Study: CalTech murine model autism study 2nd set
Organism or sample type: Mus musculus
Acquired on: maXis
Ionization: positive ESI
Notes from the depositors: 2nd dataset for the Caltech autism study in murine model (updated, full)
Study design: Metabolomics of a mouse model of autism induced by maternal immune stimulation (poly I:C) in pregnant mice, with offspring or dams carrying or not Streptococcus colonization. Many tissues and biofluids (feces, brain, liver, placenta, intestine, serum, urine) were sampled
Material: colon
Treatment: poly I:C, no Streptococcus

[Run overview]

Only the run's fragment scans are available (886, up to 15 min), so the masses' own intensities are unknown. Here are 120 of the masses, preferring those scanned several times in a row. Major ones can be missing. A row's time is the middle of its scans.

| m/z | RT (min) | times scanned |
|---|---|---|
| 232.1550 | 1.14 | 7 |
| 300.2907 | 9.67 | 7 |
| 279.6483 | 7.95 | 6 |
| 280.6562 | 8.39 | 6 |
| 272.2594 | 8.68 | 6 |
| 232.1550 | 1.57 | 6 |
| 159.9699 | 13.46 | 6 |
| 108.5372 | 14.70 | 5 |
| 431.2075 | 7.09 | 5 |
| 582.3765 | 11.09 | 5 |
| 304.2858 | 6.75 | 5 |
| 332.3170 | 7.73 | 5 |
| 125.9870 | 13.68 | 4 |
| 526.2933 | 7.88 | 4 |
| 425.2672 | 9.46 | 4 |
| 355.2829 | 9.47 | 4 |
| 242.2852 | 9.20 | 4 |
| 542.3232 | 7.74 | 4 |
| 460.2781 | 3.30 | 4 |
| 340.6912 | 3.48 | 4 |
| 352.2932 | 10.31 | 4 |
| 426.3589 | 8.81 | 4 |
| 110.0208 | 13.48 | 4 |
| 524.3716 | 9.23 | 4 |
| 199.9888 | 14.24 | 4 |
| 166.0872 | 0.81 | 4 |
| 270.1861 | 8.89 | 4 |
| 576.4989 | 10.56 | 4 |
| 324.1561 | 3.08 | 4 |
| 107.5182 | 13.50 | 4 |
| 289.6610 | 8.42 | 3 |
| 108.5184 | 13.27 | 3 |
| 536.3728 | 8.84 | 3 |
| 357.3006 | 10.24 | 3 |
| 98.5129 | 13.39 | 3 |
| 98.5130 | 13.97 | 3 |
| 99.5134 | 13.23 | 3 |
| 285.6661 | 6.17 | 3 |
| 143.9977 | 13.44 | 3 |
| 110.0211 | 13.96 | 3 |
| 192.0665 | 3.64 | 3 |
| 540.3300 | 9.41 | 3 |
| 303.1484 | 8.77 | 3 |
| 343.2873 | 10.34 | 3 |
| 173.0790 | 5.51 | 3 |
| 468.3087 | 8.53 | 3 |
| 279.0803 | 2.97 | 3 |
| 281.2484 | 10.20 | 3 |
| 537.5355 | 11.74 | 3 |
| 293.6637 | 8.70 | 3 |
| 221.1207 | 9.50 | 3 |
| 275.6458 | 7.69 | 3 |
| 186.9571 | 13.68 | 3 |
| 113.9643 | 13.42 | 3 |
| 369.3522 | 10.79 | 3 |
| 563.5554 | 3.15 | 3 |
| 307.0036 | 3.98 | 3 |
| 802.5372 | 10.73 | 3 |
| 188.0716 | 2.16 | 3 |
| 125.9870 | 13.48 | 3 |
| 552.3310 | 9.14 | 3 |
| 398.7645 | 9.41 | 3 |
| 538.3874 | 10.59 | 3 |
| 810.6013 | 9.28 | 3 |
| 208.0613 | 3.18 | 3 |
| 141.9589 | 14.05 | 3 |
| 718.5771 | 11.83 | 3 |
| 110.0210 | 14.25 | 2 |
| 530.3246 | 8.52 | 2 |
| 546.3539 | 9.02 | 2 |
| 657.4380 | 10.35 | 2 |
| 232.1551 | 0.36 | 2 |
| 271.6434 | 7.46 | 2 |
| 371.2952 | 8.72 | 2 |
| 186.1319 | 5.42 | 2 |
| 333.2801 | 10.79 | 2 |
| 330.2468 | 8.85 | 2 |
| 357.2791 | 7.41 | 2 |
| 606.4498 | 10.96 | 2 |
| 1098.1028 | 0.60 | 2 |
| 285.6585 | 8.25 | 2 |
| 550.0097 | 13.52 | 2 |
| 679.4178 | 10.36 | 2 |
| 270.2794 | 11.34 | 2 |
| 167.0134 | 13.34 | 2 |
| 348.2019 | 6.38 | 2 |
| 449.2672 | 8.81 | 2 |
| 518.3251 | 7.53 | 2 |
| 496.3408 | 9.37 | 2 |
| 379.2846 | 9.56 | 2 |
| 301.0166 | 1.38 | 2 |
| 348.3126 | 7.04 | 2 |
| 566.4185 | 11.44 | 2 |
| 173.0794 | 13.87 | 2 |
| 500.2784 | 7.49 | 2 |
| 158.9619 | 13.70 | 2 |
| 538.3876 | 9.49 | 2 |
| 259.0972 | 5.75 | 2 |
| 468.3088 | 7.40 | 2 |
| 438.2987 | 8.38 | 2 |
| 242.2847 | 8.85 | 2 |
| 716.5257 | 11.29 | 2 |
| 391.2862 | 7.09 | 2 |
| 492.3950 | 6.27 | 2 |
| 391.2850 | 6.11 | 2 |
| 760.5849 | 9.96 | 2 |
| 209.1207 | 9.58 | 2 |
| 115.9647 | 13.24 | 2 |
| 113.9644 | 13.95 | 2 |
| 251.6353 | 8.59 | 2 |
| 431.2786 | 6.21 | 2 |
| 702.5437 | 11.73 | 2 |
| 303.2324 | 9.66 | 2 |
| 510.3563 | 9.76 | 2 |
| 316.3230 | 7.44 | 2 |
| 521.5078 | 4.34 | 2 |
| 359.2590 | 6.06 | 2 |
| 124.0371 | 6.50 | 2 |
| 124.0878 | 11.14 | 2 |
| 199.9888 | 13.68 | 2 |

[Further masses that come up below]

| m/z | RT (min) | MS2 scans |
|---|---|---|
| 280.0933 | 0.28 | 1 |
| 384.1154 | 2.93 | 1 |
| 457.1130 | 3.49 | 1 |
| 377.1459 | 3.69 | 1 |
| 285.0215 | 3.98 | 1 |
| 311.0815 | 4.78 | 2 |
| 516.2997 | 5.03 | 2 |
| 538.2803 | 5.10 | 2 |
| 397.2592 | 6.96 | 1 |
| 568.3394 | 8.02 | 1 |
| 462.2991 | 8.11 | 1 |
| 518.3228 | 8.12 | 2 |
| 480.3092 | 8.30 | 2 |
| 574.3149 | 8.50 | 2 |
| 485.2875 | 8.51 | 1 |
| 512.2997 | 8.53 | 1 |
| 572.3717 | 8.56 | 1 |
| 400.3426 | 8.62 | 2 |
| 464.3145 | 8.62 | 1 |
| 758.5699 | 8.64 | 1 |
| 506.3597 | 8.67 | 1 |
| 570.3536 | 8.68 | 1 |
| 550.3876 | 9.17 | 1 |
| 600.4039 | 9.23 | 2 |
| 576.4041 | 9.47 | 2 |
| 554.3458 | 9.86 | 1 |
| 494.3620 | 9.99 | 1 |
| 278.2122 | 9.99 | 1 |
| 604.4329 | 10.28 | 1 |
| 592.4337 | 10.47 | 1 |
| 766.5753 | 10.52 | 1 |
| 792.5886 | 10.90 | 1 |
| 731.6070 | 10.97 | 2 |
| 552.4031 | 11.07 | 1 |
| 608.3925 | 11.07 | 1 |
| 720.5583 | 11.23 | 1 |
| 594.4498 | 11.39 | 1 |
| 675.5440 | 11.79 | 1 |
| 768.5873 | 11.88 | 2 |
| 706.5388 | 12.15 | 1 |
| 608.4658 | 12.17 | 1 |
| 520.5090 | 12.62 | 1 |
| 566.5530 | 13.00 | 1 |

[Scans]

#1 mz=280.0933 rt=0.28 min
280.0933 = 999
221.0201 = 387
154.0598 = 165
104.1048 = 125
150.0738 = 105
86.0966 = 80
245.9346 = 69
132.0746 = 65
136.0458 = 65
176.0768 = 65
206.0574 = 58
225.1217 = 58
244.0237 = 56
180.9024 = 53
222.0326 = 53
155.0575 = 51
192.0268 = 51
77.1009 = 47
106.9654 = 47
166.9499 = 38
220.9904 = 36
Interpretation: [M+Na]+ of C8H20NO6P; a weak lead is Glycero-3-phosphocholine, C[N+](C)(C)CCOP(=O)([O-])OCC(O)CO or something close to it.

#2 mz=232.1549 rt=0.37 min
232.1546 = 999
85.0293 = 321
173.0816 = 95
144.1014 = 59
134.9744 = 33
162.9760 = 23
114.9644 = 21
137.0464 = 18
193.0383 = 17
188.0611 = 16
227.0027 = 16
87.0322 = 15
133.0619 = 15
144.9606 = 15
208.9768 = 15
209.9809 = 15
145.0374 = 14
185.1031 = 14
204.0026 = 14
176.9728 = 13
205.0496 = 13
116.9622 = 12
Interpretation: CAR 4:0, C11H21NO4, [M+H]+; acylcarnitine by its class-specific fragments.
Peak formulas, by exact mass:
85.0293 = C4H5O2+
173.0816 = C8H13O4+ (loss of C3H9N)
232.1546 = C11H22NO4+ precursor

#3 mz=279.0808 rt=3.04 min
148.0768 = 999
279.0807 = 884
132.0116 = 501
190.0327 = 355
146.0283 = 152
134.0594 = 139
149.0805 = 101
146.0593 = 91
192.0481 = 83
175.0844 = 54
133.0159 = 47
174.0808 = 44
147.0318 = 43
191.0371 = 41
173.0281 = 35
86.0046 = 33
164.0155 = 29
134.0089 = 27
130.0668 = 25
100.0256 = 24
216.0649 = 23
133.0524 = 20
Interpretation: [M+H]+ of C13H14N2O3S; a weak lead is O=C(O)C1CSC(Cc2c[nH]c3ccc(O)cc23)N1 or something close to it. Likely class: Carboxylic acids and derivatives.
Peak formulas, by exact mass:
132.0116 = C4H6NO2S+
146.0283 = C5H8NO2S+
148.0768 = C9H10NO+
190.0327 = C10H8NOS+ (loss of C3H7NO2)
192.0481 = C10H10NOS+ (loss of C3H5NO2)
279.0807 = C13H15N2O3S+ precursor
Candidates for C13H14N2O3S [M+H]+, with the chance of each:
O=C(O)C1CSC(Cc2c[nH]c3ccc(O)cc23)N1: 0.39
something else: 0.61

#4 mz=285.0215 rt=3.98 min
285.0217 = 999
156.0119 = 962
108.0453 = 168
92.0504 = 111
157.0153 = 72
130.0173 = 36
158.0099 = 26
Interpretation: Neutral formula C10H9ClN4O2S ([M+H]+); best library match Sulfachloropyridazine, SMILES Nc1ccc(S(=O)(=O)Nc2ccc(Cl)nn2)cc1. Ambiguous: Sulfaclozine (Nc1ccc(S(=O)(=O)Nc2cncc(Cl)n2)cc1) fits too. Belongs to Benzenoids > Benzene and substituted derivatives.
Peak formulas, by exact mass:
92.0504 = C6H6N+
108.0453 = C6H6NO+
130.0173 = C4H5ClN3+
156.0119 = C6H6NO2S+
285.0217 = C10H10ClN4O2S+ precursor

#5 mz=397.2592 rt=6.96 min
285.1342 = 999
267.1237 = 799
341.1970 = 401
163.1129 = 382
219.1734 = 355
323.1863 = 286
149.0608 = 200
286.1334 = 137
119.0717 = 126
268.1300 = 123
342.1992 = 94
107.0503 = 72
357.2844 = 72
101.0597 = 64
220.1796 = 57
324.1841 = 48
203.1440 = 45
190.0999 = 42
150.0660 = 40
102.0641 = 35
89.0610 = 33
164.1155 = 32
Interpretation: [M+H]+ of C22H36O6; a weak lead is CC(C)(C)c1cc(CCC(=O)OCC(CO)(CO)CO)cc(C(C)(C)C)c1O or something close to it. Likely class: Fatty Acyls.
Peak formulas, by exact mass:
101.0597 = C5H9O2+
107.0503 = C7H7O+
119.0717 = C5H11O3+
149.0608 = C9H9O2+
163.1129 = C11H15O+
203.1440 = C14H19O+
267.1237 = C14H19O5+
285.1342 = C14H21O6+
323.1863 = C18H27O5+ (loss of C4H10O)
341.1970 = C18H29O6+ (loss of C4H8)
Candidates for C22H36O6 [M+H]+, with the chance of each:
CC(C)(C)c1cc(CCC(=O)OCC(CO)(CO)CO)cc(C(C)(C)C)c1O: 0.45
something else: 0.55

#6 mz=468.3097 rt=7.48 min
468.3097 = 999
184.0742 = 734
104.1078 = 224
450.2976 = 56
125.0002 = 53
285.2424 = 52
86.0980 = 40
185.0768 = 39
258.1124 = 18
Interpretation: [M+H]+ of LPC 14:0, C22H46NO7P (rule-based lipid annotation). The spectrum gives chain length, not branching or attachment site.
Peak formulas, by exact mass:
104.1078 = C5H14NO+
125.0002 = C2H6O4P+
184.0742 = C5H15NO4P+
468.3097 = C22H47NO7P+ precursor

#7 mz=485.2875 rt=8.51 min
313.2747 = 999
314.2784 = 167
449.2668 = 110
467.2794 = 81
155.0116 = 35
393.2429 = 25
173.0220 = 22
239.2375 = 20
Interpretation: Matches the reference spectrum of LPG 16:0: C22H45O9P, ion [M+H]+. Belongs to lysophosphatidylglycerol.
Peak formulas, by exact mass:
155.0116 = C3H8O5P+
173.0220 = C3H10O6P+
239.2375 = C16H31O+
313.2747 = C19H37O3+
393.2429 = C19H38O6P+ (loss of C3H8O3)
449.2668 = C22H42O7P+ (loss of 2 H2O)

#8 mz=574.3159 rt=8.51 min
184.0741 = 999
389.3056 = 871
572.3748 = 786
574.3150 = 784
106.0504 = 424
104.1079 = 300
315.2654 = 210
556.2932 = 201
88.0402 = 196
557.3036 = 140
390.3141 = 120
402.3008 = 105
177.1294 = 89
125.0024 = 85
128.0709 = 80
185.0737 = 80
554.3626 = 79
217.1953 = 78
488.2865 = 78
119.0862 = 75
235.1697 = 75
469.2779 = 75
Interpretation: Lipid LPS 22:4 (C28H48NO9P, [M+H]+); chains and positions are not fixed.
Peak formulas, by exact mass:
88.0402 = C3H6NO2+
104.1079 = C5H14NO+
106.0504 = C3H8NO3+
119.0862 = C9H11+
128.0709 = C6H10NO2+
184.0741 = C5H15NO4P+
217.1953 = C16H25+
235.1697 = C15H23O2+
389.3056 = C25H41O3+
390.3141 = C21H45NO3P+
402.3008 = C25H40NO3+
574.3150 = C28H49NO9P+ precursor

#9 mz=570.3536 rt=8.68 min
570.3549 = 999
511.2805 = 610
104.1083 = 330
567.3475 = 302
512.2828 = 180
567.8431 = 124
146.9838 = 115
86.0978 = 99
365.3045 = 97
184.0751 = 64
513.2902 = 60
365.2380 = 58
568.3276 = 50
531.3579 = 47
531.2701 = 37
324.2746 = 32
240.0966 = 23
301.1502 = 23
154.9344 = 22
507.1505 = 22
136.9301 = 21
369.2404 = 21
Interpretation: Tentatively the lipid LPC 20:2 (C28H54NO7P, [M+Na]+). Another ion of the same compound would help confirm this.
Peak formulas, by exact mass:
86.0978 = C5H12N+
104.1083 = C5H14NO+
365.3045 = C21H42NaO3+
511.2805 = C25H45NaO7P+ (loss of C3H9N)
570.3549 = C28H54NNaO7P+ precursor

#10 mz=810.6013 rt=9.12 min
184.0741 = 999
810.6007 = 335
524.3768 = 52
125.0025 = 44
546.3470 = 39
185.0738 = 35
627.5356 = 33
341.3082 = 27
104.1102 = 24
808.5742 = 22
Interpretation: Fragments are those of a phosphatidylcholine. Mass fits PC 38:4, C46H84NO8P, as [M+H]+. Only the total of carbons and double bonds is known.
Peak formulas, by exact mass:
184.0741 = C5H15NO4P+
810.6007 = C46H85NO8P+ precursor

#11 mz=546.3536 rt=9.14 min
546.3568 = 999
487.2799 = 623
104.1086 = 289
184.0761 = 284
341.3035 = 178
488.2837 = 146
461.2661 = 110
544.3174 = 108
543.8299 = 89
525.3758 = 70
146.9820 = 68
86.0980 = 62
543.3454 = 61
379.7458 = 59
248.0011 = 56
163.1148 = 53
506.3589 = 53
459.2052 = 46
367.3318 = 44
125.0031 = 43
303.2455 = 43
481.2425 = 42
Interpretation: Tentatively the lipid LPC 18:0 or its isomer PC O-18:0 (C26H54NO7P, [M+Na]+).
Peak formulas, by exact mass:
146.9820 = C2H5NaO4P+
184.0761 = C12H10NO+
461.2661 = C21H43NaO7P+ (loss of C5H11N)
487.2799 = C23H45NaO7P+ (loss of C3H9N)
546.3568 = C26H54NNaO7P+ precursor

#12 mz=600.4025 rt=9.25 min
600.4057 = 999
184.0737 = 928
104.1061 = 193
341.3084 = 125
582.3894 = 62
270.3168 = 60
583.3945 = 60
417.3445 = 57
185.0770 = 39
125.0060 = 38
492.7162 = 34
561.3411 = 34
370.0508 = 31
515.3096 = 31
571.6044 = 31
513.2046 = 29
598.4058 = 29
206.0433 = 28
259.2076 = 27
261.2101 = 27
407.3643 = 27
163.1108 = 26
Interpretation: [M+H]+ of LPC 24:4, C32H58NO7P (rule-based lipid annotation). Double-bond position and branching are not determined.
Peak formulas, by exact mass:
184.0737 = C5H15NO4P+
270.3168 = C18H40N+
341.3084 = C24H39N+•
600.4057 = C32H59NO7P+ precursor

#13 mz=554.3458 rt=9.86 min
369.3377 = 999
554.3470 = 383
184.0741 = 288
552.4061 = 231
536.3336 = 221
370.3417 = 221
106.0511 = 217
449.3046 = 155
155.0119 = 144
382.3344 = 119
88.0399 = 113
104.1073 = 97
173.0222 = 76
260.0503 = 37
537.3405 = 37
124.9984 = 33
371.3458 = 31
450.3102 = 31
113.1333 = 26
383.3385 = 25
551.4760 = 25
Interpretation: Tentatively the lipid LPS 20:0 (C26H52NO9P, [M+H]+).
Peak formulas, by exact mass:
88.0399 = C3H6NO2+
104.1073 = C5H14NO+
106.0511 = C3H8NO3+
155.0119 = C3H8O5P+
173.0222 = C3H10O6P+
184.0741 = C5H15NO4P+
369.3377 = C23H45O3+
382.3344 = C23H44NO3+
449.3046 = C23H46O6P+
554.3470 = C26H53NO9P+ precursor

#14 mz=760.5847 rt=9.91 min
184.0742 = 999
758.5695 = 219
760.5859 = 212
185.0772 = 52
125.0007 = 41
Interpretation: Fragments are those of a phosphatidylcholine. Mass fits PC 34:1, C42H82NO8P, as [M+H]+. Sum composition; the individual chains are not resolved.
Peak formulas, by exact mass:
125.0007 = C2H6O4P+
184.0742 = C5H15NO4P+
760.5859 = C42H83NO8P+ precursor

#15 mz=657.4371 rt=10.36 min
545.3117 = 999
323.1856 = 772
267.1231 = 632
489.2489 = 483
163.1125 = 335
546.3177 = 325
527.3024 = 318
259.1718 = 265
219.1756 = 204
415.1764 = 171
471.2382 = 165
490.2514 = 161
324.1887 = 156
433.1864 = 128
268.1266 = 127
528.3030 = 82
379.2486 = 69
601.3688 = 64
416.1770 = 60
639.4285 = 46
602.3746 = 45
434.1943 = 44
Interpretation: [M+H]+ of C39H60O8; a weak lead is CC(C)(C)c1cc(CCC(=O)OCC(CO)(CO)COC(=O)CCc2cc(C(C)(C)C)c(O)c(C(C)(C)C)c2)cc(C(C)(C)C)c1O or something close to it. Likely class: Benzene and substituted derivatives.
Peak formulas, by exact mass:
163.1125 = C11H15O+
219.1756 = C15H23O+
267.1231 = C14H19O5+
323.1856 = C18H27O5+
379.2486 = C22H35O5+
415.1764 = C23H27O7+
433.1864 = C23H29O8+
471.2382 = C27H35O7+
489.2489 = C27H37O8+
527.3024 = C31H43O7+
545.3117 = C31H45O8+
639.4285 = C39H59O7+ (loss of H2O)
Candidates for C39H60O8 [M+H]+, with the chance of each:
CC(C)(C)c1cc(CCC(=O)OCC(CO)(CO)COC(=O)CCc2cc(C(C)(C)C)c(O)c(C(C)(C)C)c2)cc(C(C)(C)C)c1O: 0.36
CC(C)(C)c1cc(CCC(=O)OCC(C)(COC(=O)CCc2cc(C(C)(C)C)c(O)c(C(C)(C)C)c2)C(O)O)cc(C(C)(C)C)c1O: 0.04
something else: 0.60

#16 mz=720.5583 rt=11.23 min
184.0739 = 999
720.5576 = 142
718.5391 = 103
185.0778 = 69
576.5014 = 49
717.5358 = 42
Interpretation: phosphatidylcholine; PC 31:0; C39H78NO8P; [M+H]+. Sum composition; the individual chains are not resolved.
Peak formulas, by exact mass:
184.0739 = C5H15NO4P+
576.5014 = C36H66NO4+
720.5576 = C39H79NO8P+ precursor

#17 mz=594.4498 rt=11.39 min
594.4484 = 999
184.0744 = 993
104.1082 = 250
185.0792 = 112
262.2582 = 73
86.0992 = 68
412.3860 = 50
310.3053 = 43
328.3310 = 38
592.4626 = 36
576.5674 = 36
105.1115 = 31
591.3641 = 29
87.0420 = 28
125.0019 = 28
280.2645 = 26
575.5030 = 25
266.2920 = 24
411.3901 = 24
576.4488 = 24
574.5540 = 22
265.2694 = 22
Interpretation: Fragments are those of a lysophosphatidylcholine. Mass fits LPC 23:0, C31H64NO7P, as [M+H]+.
Peak formulas, by exact mass:
104.1082 = C5H14NO+
184.0744 = C5H15NO4P+
594.4484 = C31H65NO7P+ precursor

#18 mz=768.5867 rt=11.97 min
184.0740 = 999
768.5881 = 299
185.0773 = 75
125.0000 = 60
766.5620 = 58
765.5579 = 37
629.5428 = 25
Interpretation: Lipid PC O-36:4 (C44H82NO7P, [M+H]+); chains and positions are not fixed.
Peak formulas, by exact mass:
125.0000 = C2H6O4P+
184.0740 = C5H15NO4P+
768.5881 = C44H83NO7P+ precursor

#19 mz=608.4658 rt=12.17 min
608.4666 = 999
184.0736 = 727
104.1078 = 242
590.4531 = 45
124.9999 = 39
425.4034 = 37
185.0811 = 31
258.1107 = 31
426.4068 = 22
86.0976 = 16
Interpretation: LPC 24:0, C32H66NO7P, [M+H]+; lysophosphatidylcholine by its class-specific fragments.
Peak formulas, by exact mass:
104.1078 = C5H14NO+
124.9999 = C2H6O4P+
184.0736 = C5H15NO4P+
185.0811 = C9H13O4+
258.1107 = C8H21NO6P+
608.4666 = C32H67NO7P+ precursor

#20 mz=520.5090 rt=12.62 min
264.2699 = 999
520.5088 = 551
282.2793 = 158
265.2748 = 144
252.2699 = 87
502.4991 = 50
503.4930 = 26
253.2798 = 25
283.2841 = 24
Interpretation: [M+H-H2O]+ of Cer 18:1;O2/16:0, C34H67NO3 (rule-based lipid annotation).
Peak formulas, by exact mass:
252.2699 = C17H34N+
264.2699 = C18H34N+
282.2793 = C18H36NO+
502.4991 = C34H64NO+ (loss of H2O)
520.5088 = C34H66NO2+ precursor

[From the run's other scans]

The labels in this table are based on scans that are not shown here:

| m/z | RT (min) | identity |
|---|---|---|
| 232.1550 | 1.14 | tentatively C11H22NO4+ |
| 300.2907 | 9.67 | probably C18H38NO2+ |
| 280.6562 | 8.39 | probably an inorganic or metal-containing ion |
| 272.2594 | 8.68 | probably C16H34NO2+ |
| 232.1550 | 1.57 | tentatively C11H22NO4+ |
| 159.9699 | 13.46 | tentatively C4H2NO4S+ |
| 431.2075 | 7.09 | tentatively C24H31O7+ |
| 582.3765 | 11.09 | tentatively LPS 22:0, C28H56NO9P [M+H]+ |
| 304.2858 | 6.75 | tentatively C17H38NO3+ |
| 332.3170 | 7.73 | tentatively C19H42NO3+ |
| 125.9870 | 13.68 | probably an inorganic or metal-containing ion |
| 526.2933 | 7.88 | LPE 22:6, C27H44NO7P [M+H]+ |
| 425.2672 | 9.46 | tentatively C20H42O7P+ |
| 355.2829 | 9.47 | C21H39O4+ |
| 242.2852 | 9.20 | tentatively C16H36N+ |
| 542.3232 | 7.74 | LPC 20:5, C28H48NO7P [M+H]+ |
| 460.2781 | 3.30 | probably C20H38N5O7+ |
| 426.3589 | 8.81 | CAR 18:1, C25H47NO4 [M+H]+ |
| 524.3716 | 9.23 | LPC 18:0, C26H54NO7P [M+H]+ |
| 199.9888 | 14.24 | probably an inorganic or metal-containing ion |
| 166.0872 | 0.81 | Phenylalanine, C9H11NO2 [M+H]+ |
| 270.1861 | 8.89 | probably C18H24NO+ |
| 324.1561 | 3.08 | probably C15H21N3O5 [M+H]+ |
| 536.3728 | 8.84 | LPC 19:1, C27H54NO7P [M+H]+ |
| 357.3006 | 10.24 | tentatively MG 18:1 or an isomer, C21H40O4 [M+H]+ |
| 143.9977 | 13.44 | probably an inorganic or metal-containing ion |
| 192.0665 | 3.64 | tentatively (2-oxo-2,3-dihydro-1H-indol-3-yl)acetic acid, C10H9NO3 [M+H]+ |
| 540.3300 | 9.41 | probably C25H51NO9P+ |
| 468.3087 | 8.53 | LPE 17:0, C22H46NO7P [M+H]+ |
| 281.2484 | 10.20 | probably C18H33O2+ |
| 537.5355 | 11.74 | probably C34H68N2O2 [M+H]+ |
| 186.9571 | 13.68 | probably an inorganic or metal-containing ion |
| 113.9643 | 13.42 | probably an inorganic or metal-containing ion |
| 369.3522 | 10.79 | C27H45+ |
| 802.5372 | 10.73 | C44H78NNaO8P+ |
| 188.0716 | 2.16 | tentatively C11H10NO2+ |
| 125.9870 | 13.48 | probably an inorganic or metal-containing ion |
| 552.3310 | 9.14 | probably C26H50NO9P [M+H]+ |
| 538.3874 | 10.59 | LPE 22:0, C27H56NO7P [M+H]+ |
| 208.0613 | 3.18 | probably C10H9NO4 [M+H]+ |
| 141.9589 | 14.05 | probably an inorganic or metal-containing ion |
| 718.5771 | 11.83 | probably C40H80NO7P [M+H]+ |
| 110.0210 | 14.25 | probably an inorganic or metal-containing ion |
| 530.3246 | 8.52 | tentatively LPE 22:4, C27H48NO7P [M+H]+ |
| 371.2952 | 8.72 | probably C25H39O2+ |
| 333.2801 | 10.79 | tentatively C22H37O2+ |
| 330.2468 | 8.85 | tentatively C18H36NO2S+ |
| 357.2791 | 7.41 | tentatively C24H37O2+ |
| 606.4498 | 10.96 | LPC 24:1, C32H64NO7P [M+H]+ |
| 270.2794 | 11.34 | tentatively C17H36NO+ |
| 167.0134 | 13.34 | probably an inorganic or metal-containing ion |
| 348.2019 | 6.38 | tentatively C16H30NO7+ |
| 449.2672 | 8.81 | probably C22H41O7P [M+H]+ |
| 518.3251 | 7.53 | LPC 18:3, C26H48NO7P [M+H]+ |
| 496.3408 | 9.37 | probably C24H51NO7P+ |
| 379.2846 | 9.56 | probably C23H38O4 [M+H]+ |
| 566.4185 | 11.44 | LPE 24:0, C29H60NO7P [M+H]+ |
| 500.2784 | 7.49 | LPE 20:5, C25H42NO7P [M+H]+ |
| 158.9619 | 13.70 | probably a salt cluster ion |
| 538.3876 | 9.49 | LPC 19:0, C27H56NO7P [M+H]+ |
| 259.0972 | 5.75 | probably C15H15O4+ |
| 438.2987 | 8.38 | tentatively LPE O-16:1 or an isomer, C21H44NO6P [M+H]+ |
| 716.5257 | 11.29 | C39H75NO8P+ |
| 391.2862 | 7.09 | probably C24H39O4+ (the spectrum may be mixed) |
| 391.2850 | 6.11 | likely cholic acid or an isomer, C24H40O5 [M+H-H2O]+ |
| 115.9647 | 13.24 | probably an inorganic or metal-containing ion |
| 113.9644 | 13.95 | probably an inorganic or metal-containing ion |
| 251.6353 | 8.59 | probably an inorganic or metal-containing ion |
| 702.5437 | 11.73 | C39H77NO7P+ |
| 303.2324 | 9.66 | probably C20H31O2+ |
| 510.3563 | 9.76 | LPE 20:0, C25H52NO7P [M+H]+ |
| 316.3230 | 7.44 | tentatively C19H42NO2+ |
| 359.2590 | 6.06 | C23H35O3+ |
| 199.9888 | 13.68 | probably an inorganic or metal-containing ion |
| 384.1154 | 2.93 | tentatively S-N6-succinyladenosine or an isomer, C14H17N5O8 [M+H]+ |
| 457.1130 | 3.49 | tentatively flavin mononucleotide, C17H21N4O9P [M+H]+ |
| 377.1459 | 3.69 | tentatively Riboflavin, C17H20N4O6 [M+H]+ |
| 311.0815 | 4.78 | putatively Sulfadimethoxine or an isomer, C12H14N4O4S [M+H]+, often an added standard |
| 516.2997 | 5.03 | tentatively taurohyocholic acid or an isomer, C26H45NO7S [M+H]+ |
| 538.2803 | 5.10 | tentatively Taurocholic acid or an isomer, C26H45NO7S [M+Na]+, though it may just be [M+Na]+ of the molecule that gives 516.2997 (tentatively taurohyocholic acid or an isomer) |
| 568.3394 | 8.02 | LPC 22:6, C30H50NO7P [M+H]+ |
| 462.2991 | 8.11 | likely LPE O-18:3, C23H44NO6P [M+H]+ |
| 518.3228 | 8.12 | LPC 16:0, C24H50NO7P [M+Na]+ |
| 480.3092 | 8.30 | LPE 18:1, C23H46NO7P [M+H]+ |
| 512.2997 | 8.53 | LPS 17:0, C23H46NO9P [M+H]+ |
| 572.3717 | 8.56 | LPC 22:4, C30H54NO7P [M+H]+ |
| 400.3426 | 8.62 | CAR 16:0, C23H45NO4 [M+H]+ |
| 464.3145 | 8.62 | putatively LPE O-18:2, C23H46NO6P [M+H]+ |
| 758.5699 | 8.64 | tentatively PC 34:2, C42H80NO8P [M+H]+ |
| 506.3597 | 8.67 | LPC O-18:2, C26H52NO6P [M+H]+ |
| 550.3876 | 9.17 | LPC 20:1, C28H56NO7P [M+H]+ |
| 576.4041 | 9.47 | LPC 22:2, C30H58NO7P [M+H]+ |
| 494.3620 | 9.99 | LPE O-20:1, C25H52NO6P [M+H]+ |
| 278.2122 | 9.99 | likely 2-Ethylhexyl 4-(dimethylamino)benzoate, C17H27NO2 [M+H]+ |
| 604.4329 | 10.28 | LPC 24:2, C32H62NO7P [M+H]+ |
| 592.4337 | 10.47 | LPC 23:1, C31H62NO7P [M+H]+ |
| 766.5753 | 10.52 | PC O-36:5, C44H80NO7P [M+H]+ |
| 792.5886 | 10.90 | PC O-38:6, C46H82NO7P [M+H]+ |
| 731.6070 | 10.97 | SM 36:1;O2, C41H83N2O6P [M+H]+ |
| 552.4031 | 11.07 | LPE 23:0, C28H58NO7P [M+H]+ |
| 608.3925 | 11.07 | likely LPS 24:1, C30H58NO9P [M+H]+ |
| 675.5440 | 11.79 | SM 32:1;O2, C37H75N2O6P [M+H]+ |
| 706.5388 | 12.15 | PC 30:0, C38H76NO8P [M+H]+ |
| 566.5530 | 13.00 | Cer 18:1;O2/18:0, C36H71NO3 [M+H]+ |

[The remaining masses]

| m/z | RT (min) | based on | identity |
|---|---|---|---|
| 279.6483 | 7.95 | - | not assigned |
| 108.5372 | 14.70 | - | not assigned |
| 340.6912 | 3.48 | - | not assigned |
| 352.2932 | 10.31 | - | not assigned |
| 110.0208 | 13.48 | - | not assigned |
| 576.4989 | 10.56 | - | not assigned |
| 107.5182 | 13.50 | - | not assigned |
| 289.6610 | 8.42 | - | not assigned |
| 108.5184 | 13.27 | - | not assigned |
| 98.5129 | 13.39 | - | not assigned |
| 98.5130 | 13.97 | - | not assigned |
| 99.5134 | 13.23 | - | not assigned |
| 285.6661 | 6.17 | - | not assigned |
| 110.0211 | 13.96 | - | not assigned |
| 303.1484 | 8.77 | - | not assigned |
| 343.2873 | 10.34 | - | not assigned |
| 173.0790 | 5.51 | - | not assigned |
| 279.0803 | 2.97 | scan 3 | tentatively O=C(O)C1CSC(Cc2c[nH]c3ccc(O)cc23)N1 or an isomer, C13H14N2O3S [M+H]+ |
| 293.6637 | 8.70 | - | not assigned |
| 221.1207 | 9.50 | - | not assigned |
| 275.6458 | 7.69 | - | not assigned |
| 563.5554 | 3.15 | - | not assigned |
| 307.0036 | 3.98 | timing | probably [M+Na]+ of the molecule that gives 285.0215 (putatively Sulfachloropyridazine or an isomer), often an added standard |
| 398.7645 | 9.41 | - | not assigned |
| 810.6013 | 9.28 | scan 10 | PC 38:4, C46H84NO8P [M+H]+ |
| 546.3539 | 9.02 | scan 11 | tentatively LPC 18:0 or its isomer PC O-18:0, C26H54NO7P [M+Na]+ |
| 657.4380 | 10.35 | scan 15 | tentatively CC(C)(C)c1cc(CCC(=O)OCC(CO)(CO)COC(=O)CCc2cc(C(C)(C)C)c(O)c(C(C)(C)C)c2)cc(C(C)(C)C)c1O or an isomer, C39H60O8 [M+H]+, usually a lab contaminant |
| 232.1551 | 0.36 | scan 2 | CAR 4:0, C11H21NO4 [M+H]+ |
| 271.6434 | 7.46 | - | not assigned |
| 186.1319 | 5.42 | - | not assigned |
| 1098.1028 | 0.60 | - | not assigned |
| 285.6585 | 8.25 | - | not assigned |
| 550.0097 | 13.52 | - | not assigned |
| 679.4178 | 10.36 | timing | probably [M+Na]+ of the molecule that gives 657.4380 (C39H60O8), usually a lab contaminant |
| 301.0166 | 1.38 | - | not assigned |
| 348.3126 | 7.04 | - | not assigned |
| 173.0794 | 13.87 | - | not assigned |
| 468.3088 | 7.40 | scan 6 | LPC 14:0, C22H46NO7P [M+H]+ |
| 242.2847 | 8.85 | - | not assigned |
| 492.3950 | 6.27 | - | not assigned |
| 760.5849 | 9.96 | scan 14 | PC 34:1, C42H82NO8P [M+H]+ |
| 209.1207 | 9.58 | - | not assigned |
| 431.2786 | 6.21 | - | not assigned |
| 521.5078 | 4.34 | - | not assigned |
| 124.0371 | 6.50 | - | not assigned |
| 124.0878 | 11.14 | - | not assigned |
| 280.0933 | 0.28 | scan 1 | tentatively Glycero-3-phosphocholine or an isomer, C8H20NO6P [M+Na]+ |
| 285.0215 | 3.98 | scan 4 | putatively Sulfachloropyridazine or an isomer, C10H9ClN4O2S [M+H]+, often an added standard |
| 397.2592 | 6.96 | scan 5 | tentatively CC(C)(C)c1cc(CCC(=O)OCC(CO)(CO)CO)cc(C(C)(C)C)c1O or an isomer, C22H36O6 [M+H]+, usually a lab contaminant |
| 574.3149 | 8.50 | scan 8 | LPS 22:4, C28H48NO9P [M+H]+ |
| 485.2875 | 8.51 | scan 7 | putatively LPG 16:0, C22H45O9P [M+H]+ |
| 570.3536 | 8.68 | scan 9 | tentatively LPC 20:2, C28H54NO7P [M+Na]+ |
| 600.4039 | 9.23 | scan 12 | LPC 24:4, C32H58NO7P [M+H]+ |
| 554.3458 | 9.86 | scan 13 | tentatively LPS 20:0, C26H52NO9P [M+H]+ |
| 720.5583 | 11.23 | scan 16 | PC 31:0, C39H78NO8P [M+H]+ |
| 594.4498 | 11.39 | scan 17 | LPC 23:0, C31H64NO7P [M+H]+ |
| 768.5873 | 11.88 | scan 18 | PC O-36:4, C44H82NO7P [M+H]+ |
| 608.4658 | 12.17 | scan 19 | LPC 24:0, C32H66NO7P [M+H]+ |
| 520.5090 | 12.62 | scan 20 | Cer 18:1;O2/16:0, C34H67NO3 [M+H-H2O]+ |

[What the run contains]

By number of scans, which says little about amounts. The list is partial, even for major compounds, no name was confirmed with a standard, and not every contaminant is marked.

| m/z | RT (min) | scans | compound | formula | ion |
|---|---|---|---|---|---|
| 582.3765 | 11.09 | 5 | tentatively LPS 22:0 | C28H56NO9P | [M+H]+ |
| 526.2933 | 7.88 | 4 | LPE 22:6 | C27H44NO7P | [M+H]+ |
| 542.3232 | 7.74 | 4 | LPC 20:5 | C28H48NO7P | [M+H]+ |
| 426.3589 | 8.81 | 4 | CAR 18:1 | C25H47NO4 | [M+H]+ |
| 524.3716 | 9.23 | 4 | LPC 18:0 | C26H54NO7P | [M+H]+ |
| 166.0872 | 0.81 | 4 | Phenylalanine | C9H11NO2 | [M+H]+ |
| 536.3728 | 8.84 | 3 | LPC 19:1 | C27H54NO7P | [M+H]+ |
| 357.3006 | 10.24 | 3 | tentatively MG 18:1 or an isomer | C21H40O4 | [M+H]+ |
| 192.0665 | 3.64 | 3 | tentatively (2-oxo-2,3-dihydro-1H-indol-3-yl)acetic acid | C10H9NO3 | [M+H]+ |
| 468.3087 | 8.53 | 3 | LPE 17:0 | C22H46NO7P | [M+H]+ |
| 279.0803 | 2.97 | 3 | tentatively O=C(O)C1CSC(Cc2c[nH]c3ccc(O)cc23)N1 or an isomer | C13H14N2O3S | [M+H]+ |
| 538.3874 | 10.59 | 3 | LPE 22:0 | C27H56NO7P | [M+H]+ |
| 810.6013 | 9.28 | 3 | PC 38:4 | C46H84NO8P | [M+H]+ |
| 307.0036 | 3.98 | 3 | putatively Sulfachloropyridazine or an isomer, often an added standard | C10H9ClN4O2S | probably [M+Na]+ |
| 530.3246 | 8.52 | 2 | tentatively LPE 22:4 | C27H48NO7P | [M+H]+ |
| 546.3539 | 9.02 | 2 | tentatively LPC 18:0 or its isomer PC O-18:0 | C26H54NO7P | [M+Na]+ |
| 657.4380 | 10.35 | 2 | tentatively CC(C)(C)c1cc(CCC(=O)OCC(CO)(CO)COC(=O)CCc2cc(C(C)(C)C)c(O)c(C(C)(C)C)c2)cc(C(C)(C)C)c1O or an isomer, usually a lab contaminant | C39H60O8 | [M+H]+ |
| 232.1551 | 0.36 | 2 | CAR 4:0 | C11H21NO4 | [M+H]+ |
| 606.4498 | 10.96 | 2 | LPC 24:1 | C32H64NO7P | [M+H]+ |
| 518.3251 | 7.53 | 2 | LPC 18:3 | C26H48NO7P | [M+H]+ |
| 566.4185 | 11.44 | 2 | LPE 24:0 | C29H60NO7P | [M+H]+ |
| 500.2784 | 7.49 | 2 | LPE 20:5 | C25H42NO7P | [M+H]+ |
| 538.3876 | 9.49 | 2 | LPC 19:0 | C27H56NO7P | [M+H]+ |
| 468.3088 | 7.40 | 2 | LPC 14:0 | C22H46NO7P | [M+H]+ |
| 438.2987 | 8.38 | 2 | tentatively LPE O-16:1 or an isomer | C21H44NO6P | [M+H]+ |
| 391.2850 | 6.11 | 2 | likely cholic acid or an isomer | C24H40O5 | [M+H-H2O]+ |
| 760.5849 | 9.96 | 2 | PC 34:1 | C42H82NO8P | [M+H]+ |
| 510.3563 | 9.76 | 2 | LPE 20:0 | C25H52NO7P | [M+H]+ |
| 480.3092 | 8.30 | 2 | LPE 18:1 | C23H46NO7P | [M+H]+ |
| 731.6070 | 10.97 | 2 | SM 36:1;O2 | C41H83N2O6P | [M+H]+ |
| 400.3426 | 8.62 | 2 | CAR 16:0 | C23H45NO4 | [M+H]+ |
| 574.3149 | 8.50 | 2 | LPS 22:4 | C28H48NO9P | [M+H]+ |
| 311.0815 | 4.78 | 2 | putatively Sulfadimethoxine or an isomer, often an added standard | C12H14N4O4S | [M+H]+ |
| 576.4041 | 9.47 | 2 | LPC 22:2 | C30H58NO7P | [M+H]+ |
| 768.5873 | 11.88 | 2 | PC O-36:4 | C44H82NO7P | [M+H]+ |
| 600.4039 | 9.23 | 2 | LPC 24:4 | C32H58NO7P | [M+H]+ |
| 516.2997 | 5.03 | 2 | tentatively taurohyocholic acid or an isomer | C26H45NO7S | [M+H]+ |
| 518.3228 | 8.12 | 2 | LPC 16:0 | C24H50NO7P | [M+Na]+ |
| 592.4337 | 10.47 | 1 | LPC 23:1 | C31H62NO7P | [M+H]+ |
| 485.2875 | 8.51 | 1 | putatively LPG 16:0 | C22H45O9P | [M+H]+ |
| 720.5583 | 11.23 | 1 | PC 31:0 | C39H78NO8P | [M+H]+ |
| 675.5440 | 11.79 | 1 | SM 32:1;O2 | C37H75N2O6P | [M+H]+ |
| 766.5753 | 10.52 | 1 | PC O-36:5 | C44H80NO7P | [M+H]+ |
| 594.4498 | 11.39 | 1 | LPC 23:0 | C31H64NO7P | [M+H]+ |
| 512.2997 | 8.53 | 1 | LPS 17:0 | C23H46NO9P | [M+H]+ |
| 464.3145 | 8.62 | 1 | putatively LPE O-18:2 | C23H46NO6P | [M+H]+ |
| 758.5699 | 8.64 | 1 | tentatively PC 34:2 | C42H80NO8P | [M+H]+ |
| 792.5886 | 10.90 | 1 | PC O-38:6 | C46H82NO7P | [M+H]+ |
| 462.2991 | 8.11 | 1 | likely LPE O-18:3 | C23H44NO6P | [M+H]+ |
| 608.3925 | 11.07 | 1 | likely LPS 24:1 | C30H58NO9P | [M+H]+ |
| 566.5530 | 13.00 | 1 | Cer 18:1;O2/18:0 | C36H71NO3 | [M+H]+ |
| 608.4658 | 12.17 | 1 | LPC 24:0 | C32H66NO7P | [M+H]+ |
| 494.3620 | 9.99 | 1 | LPE O-20:1 | C25H52NO6P | [M+H]+ |
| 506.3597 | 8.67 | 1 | LPC O-18:2 | C26H52NO6P | [M+H]+ |
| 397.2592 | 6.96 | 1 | tentatively CC(C)(C)c1cc(CCC(=O)OCC(CO)(CO)CO)cc(C(C)(C)C)c1O or an isomer, usually a lab contaminant | C22H36O6 | [M+H]+ |
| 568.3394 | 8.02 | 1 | LPC 22:6 | C30H50NO7P | [M+H]+ |
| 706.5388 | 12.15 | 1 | PC 30:0 | C38H76NO8P | [M+H]+ |
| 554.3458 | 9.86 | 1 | tentatively LPS 20:0 | C26H52NO9P | [M+H]+ |
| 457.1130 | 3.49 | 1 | tentatively flavin mononucleotide | C17H21N4O9P | [M+H]+ |
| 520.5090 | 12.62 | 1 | Cer 18:1;O2/16:0 | C34H67NO3 | [M+H-H2O]+ |
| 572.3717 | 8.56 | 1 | LPC 22:4 | C30H54NO7P | [M+H]+ |
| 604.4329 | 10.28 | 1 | LPC 24:2 | C32H62NO7P | [M+H]+ |
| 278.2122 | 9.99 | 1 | likely 2-Ethylhexyl 4-(dimethylamino)benzoate | C17H27NO2 | [M+H]+ |
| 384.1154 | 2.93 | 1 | tentatively S-N6-succinyladenosine or an isomer | C14H17N5O8 | [M+H]+ |
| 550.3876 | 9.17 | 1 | LPC 20:1 | C28H56NO7P | [M+H]+ |
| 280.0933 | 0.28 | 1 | tentatively Glycero-3-phosphocholine or an isomer | C8H20NO6P | [M+Na]+ |
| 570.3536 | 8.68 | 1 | tentatively LPC 20:2 | C28H54NO7P | [M+Na]+ |
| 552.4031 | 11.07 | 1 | LPE 23:0 | C28H58NO7P | [M+H]+ |
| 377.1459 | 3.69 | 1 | tentatively Riboflavin | C17H20N4O6 | [M+H]+ |